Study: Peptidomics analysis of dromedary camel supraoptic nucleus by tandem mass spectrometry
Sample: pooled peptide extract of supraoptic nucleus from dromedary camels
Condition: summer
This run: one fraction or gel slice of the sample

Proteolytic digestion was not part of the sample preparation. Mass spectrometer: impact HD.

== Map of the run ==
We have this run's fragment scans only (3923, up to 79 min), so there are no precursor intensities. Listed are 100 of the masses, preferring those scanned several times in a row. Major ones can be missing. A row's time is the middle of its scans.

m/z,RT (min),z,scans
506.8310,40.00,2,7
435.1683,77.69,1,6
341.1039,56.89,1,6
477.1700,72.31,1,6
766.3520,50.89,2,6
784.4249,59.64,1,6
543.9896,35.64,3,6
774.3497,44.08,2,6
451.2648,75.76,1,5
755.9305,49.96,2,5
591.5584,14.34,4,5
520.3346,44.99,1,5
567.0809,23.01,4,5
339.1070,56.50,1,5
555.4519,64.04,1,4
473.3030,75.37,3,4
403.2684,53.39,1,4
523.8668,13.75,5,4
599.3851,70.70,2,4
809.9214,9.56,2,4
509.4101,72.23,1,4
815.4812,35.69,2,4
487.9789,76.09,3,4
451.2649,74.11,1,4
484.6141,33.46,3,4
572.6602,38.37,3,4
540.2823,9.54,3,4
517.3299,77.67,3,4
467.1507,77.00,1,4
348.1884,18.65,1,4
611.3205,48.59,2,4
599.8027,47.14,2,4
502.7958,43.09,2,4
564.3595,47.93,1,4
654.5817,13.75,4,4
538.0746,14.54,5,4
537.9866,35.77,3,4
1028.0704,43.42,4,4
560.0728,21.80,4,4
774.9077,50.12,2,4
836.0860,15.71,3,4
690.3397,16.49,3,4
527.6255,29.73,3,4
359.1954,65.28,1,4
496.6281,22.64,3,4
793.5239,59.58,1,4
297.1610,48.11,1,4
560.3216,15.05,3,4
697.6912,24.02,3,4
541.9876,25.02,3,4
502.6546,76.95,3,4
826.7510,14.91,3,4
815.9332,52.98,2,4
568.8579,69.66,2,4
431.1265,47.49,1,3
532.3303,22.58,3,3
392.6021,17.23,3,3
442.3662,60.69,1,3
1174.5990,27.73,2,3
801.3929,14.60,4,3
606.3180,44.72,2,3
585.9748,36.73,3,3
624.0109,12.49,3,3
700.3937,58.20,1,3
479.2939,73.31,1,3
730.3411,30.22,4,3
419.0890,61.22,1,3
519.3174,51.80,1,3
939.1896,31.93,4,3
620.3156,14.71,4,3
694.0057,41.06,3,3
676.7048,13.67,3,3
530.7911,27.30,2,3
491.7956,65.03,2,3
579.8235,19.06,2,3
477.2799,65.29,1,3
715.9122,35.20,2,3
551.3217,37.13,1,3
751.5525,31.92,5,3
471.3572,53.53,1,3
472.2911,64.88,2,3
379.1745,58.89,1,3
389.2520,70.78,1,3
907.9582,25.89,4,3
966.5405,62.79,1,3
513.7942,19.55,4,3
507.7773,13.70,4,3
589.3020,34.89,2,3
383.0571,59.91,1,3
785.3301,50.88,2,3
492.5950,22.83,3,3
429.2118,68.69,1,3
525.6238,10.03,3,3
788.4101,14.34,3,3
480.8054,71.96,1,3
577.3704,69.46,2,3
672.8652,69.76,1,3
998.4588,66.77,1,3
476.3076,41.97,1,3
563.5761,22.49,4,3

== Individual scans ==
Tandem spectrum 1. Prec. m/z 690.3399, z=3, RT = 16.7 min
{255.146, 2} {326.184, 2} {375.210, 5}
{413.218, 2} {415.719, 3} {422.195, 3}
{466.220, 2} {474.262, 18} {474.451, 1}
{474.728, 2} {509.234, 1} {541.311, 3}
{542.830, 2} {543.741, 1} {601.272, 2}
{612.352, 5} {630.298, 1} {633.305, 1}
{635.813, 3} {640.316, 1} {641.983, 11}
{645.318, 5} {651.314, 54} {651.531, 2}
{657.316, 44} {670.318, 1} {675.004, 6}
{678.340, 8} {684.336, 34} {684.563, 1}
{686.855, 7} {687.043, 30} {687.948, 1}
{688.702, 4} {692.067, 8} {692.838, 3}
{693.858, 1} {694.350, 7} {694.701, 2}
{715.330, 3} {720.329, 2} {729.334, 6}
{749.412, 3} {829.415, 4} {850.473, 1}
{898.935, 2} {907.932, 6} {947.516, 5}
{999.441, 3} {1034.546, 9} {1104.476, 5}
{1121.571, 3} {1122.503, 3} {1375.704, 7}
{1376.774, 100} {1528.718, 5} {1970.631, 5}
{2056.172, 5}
Fragment assignments: 255.146: y2; 326.184: y3; 413.218: y4; 541.311: y5; 612.352: y6; 749.412: y7; 375.210: y7^2; 850.473: y8; 947.516: y9; 474.262: y9^2; 1034.546: y10; 1121.571: y11; 633.305: y13^2; 630.298: b4; 474.728: b8^2; 1122.503: b10; 729.334: b13^2; 1528.718: b14; 907.932: b17^2; 422.195: b7-18^2; 509.234: b9-18^2; 1104.476: b10-18; 601.272: b11-18^2; 898.935: b17-18^2; 684.336: precursor-18^3
Matches:
1. RFYYSSGSSSPTHAKSAHV	0.99

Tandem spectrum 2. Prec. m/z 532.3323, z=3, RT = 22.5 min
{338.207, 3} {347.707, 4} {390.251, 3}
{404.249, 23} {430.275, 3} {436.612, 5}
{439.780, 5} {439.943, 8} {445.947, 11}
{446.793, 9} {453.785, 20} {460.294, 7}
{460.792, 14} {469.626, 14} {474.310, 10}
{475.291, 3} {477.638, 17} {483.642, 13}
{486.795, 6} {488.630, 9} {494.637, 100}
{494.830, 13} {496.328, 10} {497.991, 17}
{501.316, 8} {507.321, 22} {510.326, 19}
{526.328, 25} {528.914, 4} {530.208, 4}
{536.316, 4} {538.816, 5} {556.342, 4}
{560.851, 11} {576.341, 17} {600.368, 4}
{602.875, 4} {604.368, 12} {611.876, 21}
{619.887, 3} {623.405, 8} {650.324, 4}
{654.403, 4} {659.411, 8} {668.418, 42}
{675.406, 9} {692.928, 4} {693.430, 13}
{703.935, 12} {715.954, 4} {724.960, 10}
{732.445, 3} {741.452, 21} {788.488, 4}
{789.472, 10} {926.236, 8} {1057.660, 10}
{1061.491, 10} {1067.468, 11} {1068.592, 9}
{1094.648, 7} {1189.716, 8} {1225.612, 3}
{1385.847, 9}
Fragment assignments: 475.291: y5; 576.341: y6; 675.406: y7; 338.207: y7^2; 788.488: y8; 486.795: y10^2; 692.928: y13^2; 741.452: y14^2; 494.637: y14^3; 623.405: b5; 404.249: b7^2; 460.792: b8^2; 510.326: b9^2; 560.851: b10^2; 604.368: b11^2; 668.418: b12^2; 724.960: b13^2; 619.887: y12-18^2; 732.445: y14-18^2; 501.316: b9-18^2; 1189.716: b11-18; 659.411: b12-18^2; 715.954: b13-18^2; 526.328: precursor-18^3; 430.275: internal TSKL
Matches:
1. LPQRKPSLVTSKLAG	0.99

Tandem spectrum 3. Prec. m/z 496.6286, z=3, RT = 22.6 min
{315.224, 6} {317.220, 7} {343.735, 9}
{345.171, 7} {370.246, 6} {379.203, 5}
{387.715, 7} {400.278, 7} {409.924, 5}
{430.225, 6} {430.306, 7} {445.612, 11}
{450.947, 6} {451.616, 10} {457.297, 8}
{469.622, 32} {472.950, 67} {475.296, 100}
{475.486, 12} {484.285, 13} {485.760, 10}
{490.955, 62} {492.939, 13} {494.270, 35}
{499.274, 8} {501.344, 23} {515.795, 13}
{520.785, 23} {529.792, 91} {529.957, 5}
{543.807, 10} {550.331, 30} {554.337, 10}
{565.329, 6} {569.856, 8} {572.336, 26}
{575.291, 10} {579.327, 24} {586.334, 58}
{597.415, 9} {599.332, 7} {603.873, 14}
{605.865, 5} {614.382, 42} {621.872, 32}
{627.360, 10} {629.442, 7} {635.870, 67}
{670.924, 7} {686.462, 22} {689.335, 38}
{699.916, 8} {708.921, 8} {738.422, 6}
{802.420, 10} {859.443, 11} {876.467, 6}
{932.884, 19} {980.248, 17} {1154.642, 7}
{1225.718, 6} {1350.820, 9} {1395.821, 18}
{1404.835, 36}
Fragment assignments: 317.220: y3; 430.306: y4; 501.344: y5; 629.442: y6; 315.224: y6^2; 686.462: y7; 343.735: y7^2; 400.278: y8^2; 457.297: y9^2; 550.331: y11^2; 614.382: y12^2; 409.924: y12^3; 670.924: y13^2; 575.291: b5; 689.335: b6; 345.171: b6^2; 802.420: b7; 859.443: b8; 430.225: b8^2; 494.270: b9^2; 529.792: b10^2; 586.334: b11^2; 635.870: b12^2; 699.916: b13^2; 605.865: y12-17^2; 738.422: b7-64; 485.760: b9-17^2; 520.785: b10-18^2; 1154.642: b11-17; 627.360: b12-17^2; 475.296: precursor-64^3; 490.955: precursor-17^3; 370.246: internal LGKA
Matches:
1. M[Oxidation]LKGENLGKAIVKA	0.99

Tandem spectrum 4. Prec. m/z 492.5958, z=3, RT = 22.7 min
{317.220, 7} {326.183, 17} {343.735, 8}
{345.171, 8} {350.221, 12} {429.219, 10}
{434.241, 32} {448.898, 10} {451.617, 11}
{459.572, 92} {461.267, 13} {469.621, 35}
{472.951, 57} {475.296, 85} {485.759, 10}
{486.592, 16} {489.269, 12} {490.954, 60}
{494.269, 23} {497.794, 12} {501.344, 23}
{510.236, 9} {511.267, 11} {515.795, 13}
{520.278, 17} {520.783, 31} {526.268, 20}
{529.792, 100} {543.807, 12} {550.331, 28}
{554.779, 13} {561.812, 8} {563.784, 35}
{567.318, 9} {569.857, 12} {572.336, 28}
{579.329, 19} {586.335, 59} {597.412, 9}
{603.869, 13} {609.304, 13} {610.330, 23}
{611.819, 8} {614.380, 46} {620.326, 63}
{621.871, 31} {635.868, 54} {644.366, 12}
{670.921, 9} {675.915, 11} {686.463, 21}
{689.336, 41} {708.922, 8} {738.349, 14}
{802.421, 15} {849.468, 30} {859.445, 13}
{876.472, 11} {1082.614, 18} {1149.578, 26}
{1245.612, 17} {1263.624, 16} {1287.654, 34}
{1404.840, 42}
Fragment assignments: 326.183: y3; 610.330: y6; 434.241: y8^2; 563.784: y11^2; 620.326: y12^2; 459.572: y13^3; 350.221: b3; 494.269: b5; 609.304: b6; 738.349: b7; 526.268: b10^2; 1287.654: b12; 849.468: y8-18; 511.267: y10-18^2; 554.779: y11-18^2; 611.819: y12-17^2; 486.592: precursor-18^3
Matches:
1. VHLSGDEKNAVHGL	0.99

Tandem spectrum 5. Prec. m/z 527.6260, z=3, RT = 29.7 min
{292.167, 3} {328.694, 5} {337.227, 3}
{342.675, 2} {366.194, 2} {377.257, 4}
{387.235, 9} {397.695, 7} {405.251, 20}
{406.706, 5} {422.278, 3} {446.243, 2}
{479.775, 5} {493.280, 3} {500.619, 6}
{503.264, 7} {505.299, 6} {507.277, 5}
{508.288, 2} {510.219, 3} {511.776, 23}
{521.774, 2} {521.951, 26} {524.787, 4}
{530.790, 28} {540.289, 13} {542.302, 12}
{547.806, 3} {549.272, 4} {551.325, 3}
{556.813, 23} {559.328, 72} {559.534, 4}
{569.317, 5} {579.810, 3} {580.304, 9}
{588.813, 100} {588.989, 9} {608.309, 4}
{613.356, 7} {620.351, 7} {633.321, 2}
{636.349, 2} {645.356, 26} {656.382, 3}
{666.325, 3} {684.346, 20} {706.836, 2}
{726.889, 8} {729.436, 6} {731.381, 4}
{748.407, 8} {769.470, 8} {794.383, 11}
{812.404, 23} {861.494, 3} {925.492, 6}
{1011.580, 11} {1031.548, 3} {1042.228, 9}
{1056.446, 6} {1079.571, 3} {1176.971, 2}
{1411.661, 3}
Fragment assignments: 422.278: y3; 569.317: y4; 684.346: y5; 342.675: y5^2; 812.404: y6; 406.706: y6^2; 925.492: y7; 511.776: y8^2; 1079.571: y9; 540.289: y9^2; 588.813: y10^2; 645.356: y11^2; 726.889: y12^2; 292.167: b2; 405.251: b3; 559.328: b5; 656.382: b6; 328.694: b6^2; 769.470: b7; 580.304: b10^2; 620.351: y5-64; 666.325: y5-18; 748.407: y6-64; 794.383: y6-18; 397.695: y6-18^2; 861.494: y7-64; 479.775: y8-64^2; 503.264: y8-17^2; 508.288: y9-64^2; 556.813: y10-64^2; 579.810: y10-18^2; 613.356: y11-64^2; 636.349: y11-18^2; 542.302: b5-17; 377.257: a3; 521.951: precursor-17^3; 493.280: internal PGPLQ; 608.309: internal PGPLQD
Matches:
1. KYLPGPLQDM[Oxidation]FKK	0.99

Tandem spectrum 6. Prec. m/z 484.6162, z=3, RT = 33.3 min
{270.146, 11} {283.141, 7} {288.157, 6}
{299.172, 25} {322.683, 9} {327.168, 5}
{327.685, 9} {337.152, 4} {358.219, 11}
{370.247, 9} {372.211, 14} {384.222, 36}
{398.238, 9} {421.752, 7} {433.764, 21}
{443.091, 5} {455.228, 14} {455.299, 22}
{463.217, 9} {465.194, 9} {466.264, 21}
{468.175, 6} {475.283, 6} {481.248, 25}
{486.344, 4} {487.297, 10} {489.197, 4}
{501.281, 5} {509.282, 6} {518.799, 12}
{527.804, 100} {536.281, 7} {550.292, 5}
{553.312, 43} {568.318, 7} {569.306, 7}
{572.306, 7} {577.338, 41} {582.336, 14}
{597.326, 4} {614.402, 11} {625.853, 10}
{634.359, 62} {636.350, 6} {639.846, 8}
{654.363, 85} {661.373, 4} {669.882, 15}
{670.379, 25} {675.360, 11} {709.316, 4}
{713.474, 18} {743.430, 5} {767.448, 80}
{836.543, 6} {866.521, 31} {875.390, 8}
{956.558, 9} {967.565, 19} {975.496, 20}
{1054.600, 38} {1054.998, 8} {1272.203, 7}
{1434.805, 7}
Fragment assignments: 553.312: y4; 654.363: y5; 327.685: y5^2; 767.448: y6; 384.222: y6^2; 866.521: y7; 433.764: y7^2; 967.565: y8; 1054.600: y9; 527.804: y9^2; 577.338: y10^2; 634.359: y11^2; 669.882: y12^2; 299.172: b3; 398.238: b4; 536.281: y4-17; 636.350: y5-18; 475.283: y8-18^2; 518.799: y9-18^2; 625.853: y11-17^2; 661.373: y12-17^2; 568.318: b6-18; 569.306: b6-17; 370.247: a4; 270.146: internal VST-18; 288.157: internal VST
Matches:
1. LANVSTVLTSKYR	0.99

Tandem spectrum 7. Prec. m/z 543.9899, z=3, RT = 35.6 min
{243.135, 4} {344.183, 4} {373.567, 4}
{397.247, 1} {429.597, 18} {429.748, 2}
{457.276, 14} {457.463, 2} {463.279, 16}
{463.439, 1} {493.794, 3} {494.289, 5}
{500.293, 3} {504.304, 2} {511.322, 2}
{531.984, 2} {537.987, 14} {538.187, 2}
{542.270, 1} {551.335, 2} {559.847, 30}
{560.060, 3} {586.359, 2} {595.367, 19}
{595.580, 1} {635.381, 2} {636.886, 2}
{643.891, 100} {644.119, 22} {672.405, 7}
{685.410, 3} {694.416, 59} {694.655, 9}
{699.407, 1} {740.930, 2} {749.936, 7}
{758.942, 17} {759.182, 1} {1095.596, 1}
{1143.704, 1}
Fragment assignments: 511.322: y9^2; 559.847: y10^2; 595.367: y11^2; 643.891: y12^2; 429.597: y12^3; 694.416: y13^2; 463.279: y13^3; 758.942: y14^2; 243.135: b2; 344.183: b3; 551.335: y10-17^2; 635.381: y12-17^2; 685.410: y13-18^2; 749.936: y14-18^2; 537.987: precursor-18^3
Matches:
1. LETPAPQAPARRLLP	0.90

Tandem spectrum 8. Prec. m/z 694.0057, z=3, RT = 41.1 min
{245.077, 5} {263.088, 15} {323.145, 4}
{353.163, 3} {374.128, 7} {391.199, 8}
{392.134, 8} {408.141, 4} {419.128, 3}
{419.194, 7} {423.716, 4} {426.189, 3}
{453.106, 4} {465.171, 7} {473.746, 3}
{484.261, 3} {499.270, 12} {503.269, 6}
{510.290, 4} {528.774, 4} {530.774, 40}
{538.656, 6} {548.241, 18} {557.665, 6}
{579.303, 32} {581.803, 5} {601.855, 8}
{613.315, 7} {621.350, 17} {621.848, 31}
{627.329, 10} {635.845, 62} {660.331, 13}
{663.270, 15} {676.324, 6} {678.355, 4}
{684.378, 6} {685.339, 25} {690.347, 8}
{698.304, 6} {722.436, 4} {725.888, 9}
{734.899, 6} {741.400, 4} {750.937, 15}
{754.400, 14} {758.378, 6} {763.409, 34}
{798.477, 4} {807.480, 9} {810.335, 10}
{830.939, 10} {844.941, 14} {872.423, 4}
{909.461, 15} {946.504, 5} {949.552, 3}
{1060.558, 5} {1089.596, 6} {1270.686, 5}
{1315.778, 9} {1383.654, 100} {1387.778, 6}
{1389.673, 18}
Fragment assignments: 263.088: y2; 392.134: y3; 810.335: y7; 660.331: y17^3; 499.270: b4; 613.315: b5; 946.504: b8; 473.746: b8^2; 1060.558: b9; 530.774: b9^2; 579.303: b10^2; 1270.686: b11; 635.845: b11^2; 684.378: b12^2; 734.899: b13^2; 763.409: b14^2; 844.941: b15^2; 909.461: b16^2; 245.077: y2-18; 374.128: y3-18; 627.329: b11-17^2; 725.888: b13-18^2; 754.400: b14-18^2; 408.141: internal YED; 419.194: internal PTGY; 465.171: internal GYED; 548.241: internal PTGYE; 663.270: internal PTGYED
Matches:
1. TLFHNPHVNPLPTGYEDE	0.99

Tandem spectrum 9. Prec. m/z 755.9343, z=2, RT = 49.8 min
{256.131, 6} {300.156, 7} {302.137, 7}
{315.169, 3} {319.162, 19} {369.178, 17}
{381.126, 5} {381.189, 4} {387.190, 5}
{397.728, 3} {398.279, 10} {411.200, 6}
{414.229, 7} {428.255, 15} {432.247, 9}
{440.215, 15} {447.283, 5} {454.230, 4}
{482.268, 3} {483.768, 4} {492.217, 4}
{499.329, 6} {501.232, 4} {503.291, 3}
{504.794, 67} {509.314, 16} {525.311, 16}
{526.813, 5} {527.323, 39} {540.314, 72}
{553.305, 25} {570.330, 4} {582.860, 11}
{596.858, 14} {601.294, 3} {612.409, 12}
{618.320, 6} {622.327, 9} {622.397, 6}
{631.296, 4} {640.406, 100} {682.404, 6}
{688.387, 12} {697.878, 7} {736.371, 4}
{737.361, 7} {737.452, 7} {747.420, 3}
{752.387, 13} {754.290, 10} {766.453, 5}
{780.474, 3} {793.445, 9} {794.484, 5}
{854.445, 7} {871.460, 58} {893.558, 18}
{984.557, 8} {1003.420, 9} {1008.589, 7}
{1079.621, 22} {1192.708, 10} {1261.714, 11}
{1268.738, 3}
Fragment assignments: 319.162: y3; 432.247: y4; 503.291: y5; 618.320: y6; 871.460: y9; 984.557: y10; 1268.738: y13; 300.156: b3; 428.255: b4; 527.323: b5; 640.406: b6; 737.452: b7; 794.484: b8; 893.558: b9; 447.283: b9^2; 1008.589: b10; 504.794: b10^2; 1079.621: b11; 540.314: b11^2; 1192.708: b12; 596.858: b12^2; 302.137: y3-17; 414.229: y4-18; 601.294: y6-17; 854.445: y9-17; 509.314: b5-18; 622.397: b6-18; 1261.714: b13-18; 688.387: b14-18^2; 499.329: a5; 612.409: a6; 747.420: precursor-17^2; 315.169: internal EGK; 369.178: internal PGVD; 387.190: internal DALS; 398.279: internal GKVL; 440.215: internal PGVDA; 553.305: internal PGVDAL
Matches:
1. LEGKVLPGVDALSNV	0.99

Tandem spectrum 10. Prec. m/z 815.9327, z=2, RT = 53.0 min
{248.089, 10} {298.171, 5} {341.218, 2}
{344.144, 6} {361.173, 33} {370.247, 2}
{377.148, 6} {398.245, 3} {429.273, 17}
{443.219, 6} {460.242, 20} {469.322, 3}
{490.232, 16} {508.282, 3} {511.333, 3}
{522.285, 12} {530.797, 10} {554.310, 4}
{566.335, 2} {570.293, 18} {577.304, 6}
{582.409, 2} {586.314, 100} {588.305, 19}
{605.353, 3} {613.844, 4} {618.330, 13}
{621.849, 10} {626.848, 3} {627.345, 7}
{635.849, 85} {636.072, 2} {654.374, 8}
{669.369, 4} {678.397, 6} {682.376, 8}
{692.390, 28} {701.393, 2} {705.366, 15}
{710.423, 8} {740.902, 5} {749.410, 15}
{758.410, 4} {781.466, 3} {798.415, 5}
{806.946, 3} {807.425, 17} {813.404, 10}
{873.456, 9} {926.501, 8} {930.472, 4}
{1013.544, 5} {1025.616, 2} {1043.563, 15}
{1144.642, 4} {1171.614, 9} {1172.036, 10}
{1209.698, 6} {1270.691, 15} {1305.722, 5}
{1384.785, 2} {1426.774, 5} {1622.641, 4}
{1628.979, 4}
Fragment assignments: 248.089: y2; 361.173: y3; 460.242: y4; 588.305: y5; 701.393: y6; 758.410: y7; 926.501: y9; 1013.544: y10; 1426.774: y14; 377.148: b4; 490.232: b5; 618.330: b6; 705.366: b7; 873.456: b9; 930.472: b10; 1043.563: b11; 522.285: b11^2; 1171.614: b12; 586.314: b12^2; 1270.691: b13; 635.849: b13^2; 692.390: b14^2; 749.410: b15^2; 344.144: y3-17; 443.219: y4-17; 570.293: y5-18; 577.304: b12-18^2; 626.848: b13-18^2; 627.345: b13-17^2; 740.902: b15-17^2; 807.425: precursor-17^2; 341.218: internal LQV; 398.245: internal GLQV; 566.335: internal PAGLQV
Matches:
1. GFGDLKSPAGLQVLND	0.99

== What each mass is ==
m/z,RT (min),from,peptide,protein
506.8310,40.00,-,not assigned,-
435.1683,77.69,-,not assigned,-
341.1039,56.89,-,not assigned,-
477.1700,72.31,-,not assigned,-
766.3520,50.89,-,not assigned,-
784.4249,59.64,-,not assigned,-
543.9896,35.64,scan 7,LETPAPQAPARRLLP,ProSAAS
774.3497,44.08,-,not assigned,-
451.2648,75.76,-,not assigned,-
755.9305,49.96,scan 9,LEGKVLPGVDALSNV,Phosphoglycerate kinase (A0A5N4C286)
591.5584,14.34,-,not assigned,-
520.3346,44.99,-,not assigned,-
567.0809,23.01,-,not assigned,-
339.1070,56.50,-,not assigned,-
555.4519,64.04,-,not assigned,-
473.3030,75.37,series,"likely an ethoxylated polymer, one of a series with steps of C2H4O",-
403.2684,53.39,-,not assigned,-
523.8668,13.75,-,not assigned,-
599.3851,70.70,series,"likely an ethoxylated polymer, one of a series with steps of C2H4O",-
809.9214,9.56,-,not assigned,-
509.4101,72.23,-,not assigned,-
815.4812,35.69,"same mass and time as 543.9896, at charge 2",LETPAPQAPARRLLP,ProSAAS
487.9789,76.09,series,"likely an ethoxylated polymer, one of a series with steps of C2H4O",-
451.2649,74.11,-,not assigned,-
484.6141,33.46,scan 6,LANVSTVLTSKYR,HBA (or a close relative)
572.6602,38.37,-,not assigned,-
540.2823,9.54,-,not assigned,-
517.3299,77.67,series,"likely an ethoxylated polymer, one of a series with steps of C2H4O",-
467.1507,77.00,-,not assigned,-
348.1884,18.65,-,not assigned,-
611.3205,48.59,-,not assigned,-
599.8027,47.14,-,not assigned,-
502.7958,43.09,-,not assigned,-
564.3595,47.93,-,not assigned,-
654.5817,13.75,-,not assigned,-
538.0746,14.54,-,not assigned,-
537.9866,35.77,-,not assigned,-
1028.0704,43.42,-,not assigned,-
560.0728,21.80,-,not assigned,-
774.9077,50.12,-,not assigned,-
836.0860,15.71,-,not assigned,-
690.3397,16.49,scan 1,RFYYSSGSSSPTHAKSAHV,Claudin-11
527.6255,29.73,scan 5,KYLPGPLQDM[Oxidation]FKK,Complexin-1 (A0A5N4EI57)
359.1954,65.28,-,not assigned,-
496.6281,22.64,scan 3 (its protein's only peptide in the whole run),M[Oxidation]LKGENLGKAIVKA,Prostaglandin reductase 1 (A0A5N4EB94) (rests on one peptide)
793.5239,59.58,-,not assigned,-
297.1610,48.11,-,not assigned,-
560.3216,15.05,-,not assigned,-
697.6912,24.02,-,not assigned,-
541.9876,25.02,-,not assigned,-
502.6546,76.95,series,"likely an ethoxylated polymer, one of a series with steps of C2H4O",-
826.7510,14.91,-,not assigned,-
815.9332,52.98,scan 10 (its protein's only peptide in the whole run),GFGDLKSPAGLQVLND,Elongation factor 1-beta (A0A5N4E765) (rests on one peptide)
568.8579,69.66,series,"likely an ethoxylated polymer, one of a series with steps of C2H4O",-
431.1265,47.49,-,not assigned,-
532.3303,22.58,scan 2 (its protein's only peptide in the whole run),LPQRKPSLVTSKLAG,cAMP-regulated phosphoprotein 19 (A0A5N4E3B9) (rests on one peptide)
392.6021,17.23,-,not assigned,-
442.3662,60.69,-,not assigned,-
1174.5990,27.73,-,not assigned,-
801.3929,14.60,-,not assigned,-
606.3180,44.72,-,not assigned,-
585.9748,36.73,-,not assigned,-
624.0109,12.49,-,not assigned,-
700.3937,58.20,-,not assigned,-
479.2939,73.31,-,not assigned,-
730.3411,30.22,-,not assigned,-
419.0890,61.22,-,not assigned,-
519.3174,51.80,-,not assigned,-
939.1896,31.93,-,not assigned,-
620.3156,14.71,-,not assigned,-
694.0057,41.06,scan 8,TLFHNPHVNPLPTGYEDE,Cytochrome c oxidase subunit (A0A5N4C8C2)
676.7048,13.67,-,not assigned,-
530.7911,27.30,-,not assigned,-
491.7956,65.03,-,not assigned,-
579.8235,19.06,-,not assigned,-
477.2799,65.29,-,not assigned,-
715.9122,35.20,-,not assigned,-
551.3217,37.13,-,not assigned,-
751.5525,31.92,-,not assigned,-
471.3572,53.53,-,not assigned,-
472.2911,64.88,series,"likely an ethoxylated polymer, one of a series with steps of C2H4O",-
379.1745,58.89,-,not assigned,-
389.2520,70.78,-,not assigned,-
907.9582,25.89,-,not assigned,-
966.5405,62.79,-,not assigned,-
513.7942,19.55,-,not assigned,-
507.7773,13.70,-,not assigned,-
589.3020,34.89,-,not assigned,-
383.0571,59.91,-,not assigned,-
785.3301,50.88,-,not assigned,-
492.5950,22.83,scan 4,VHLSGDEKNAVHGL,HBB (or a close relative)
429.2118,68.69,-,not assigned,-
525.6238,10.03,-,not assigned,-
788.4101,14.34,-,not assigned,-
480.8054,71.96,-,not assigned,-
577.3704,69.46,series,"likely an ethoxylated polymer, one of a series with steps of C2H4O",-
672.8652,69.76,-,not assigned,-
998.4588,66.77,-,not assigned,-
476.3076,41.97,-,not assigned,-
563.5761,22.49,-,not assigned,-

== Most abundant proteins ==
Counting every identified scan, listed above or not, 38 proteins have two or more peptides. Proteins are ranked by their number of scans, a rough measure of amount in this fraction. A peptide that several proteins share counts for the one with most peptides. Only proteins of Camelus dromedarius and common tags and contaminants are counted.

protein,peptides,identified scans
"Hemoglobin subunit alpha (HBA, P63106)",12,30
"Histone H4 (Cadr_000022244, A0A5N4CT25)",8,19
"Alpha-crystallin B chain (Cadr_000028992, A0A5N4C7R6)",4,14
"Acyl-CoA-binding protein (Cadr_000006694, A0A5N4E7I5)",4,12
"Enolase (Cadr_000013178, A0A5N4DC45)",5,11
"Cathepsin D (Cadr_000030493, A0A5N4BY99)",5,10
"Phosphoglycerate kinase (Cadr_000003108, A0A5N4C286)",4,9
"Tubulin alpha chain (Cadr_000028352, A0A5N4C9S6)",3,8
"Complexin-1 (Cadr_000002409, A0A5N4EI57)",3,8
"Phosphatidylethanolamine-binding protein 1 (Cadr_000028068, A0A5N4C8W3)",2,8
"Hemoglobin subunit beta (HBB, P68231)",3,7
"2',3'-cyclic-nucleotide 3'-phosphodiesterase (Cadr_000019595, A0A5N4D494)",3,7
"Aquaporin-4 (Cadr_000028501, A0A5N4CHE4)",3,7
"ProSAAS (ProSAAS, A0A5N4C195)",3,6
"Parkinson disease protein 7 homolog (Cadr_000013169, A0A5N4DDL3)",2,6
"CDGSH iron-sulfur domain-containing protein 1 (Cadr_000009236, A0A5N4DKB9)",2,6
"Beta-endorphin (POMC, P01203)",2,5
"Claudin-11 (Claudin-11, A0A5N4EK57)",2,5
"Histone H3 (Histone H3, A0A5N4CP29)",2,5
"Peroxiredoxin-2 (Cadr_000025443, A0A5N4CLE1)",2,5
"Guanine nucleotide-binding protein subunit gamma (Cadr_000025124, A0A5N4CJN5)",2,5
"Cofilin-1 (Cofilin-1, A0A5N4BXP5)",3,4
"Microtubule-associated protein 1B (Cadr_000004268, A0A5N4EDJ0)",2,4
"Dystroglycan 1 (Cadr_000020343, A0A5N4CYC1)",2,4
"Malate dehydrogenase (Cadr_000018231, A0A5N4D7Q9)",2,4
"Cytochrome b-c1 complex subunit Rieske, mitochondrial (Cadr_000011449, A0A5N4DV04)",2,4
"Peroxiredoxin-1 (Cadr_000013834, A0A5N4DD36)",2,4
"Agouti-related protein (Cadr_000011259, A0A5N4DUM5)",2,4
"Cytochrome c oxidase subunit (Cadr_000028045, A0A5N4C8C2)",2,4
"Microtubule-associated protein (Cadr_000007145, A0A5N4E6K7)",2,3
"Chondroitin sulfate proteoglycan 5 (Cadr_000020279, A0A5N4CZJ8)",2,3
"Rab GDP dissociation inhibitor (Cadr_000002464, A0A5N4C2A3)",2,3
"Synaptotagmin (Cadr_000023010, A0A5N4CJF3)",2,3
"Hsp90 co-chaperone Cdc37 (Cadr_000025367, A0A5N4CL99)",2,3
"Myelin-oligodendrocyte glycoprotein (Cadr_000022171, A0A5N4CT17)",2,3
"Tubulin polymerization-promoting protein (Cadr_000003860, A0A5N4EBN2)",2,3
"Macrophage migration inhibitory factor (Cadr_000028313, A0A5N4C8Q5)",2,3
"Myelin proteolipid protein (Cadr_000002872, A0A5N4C3B4)",2,2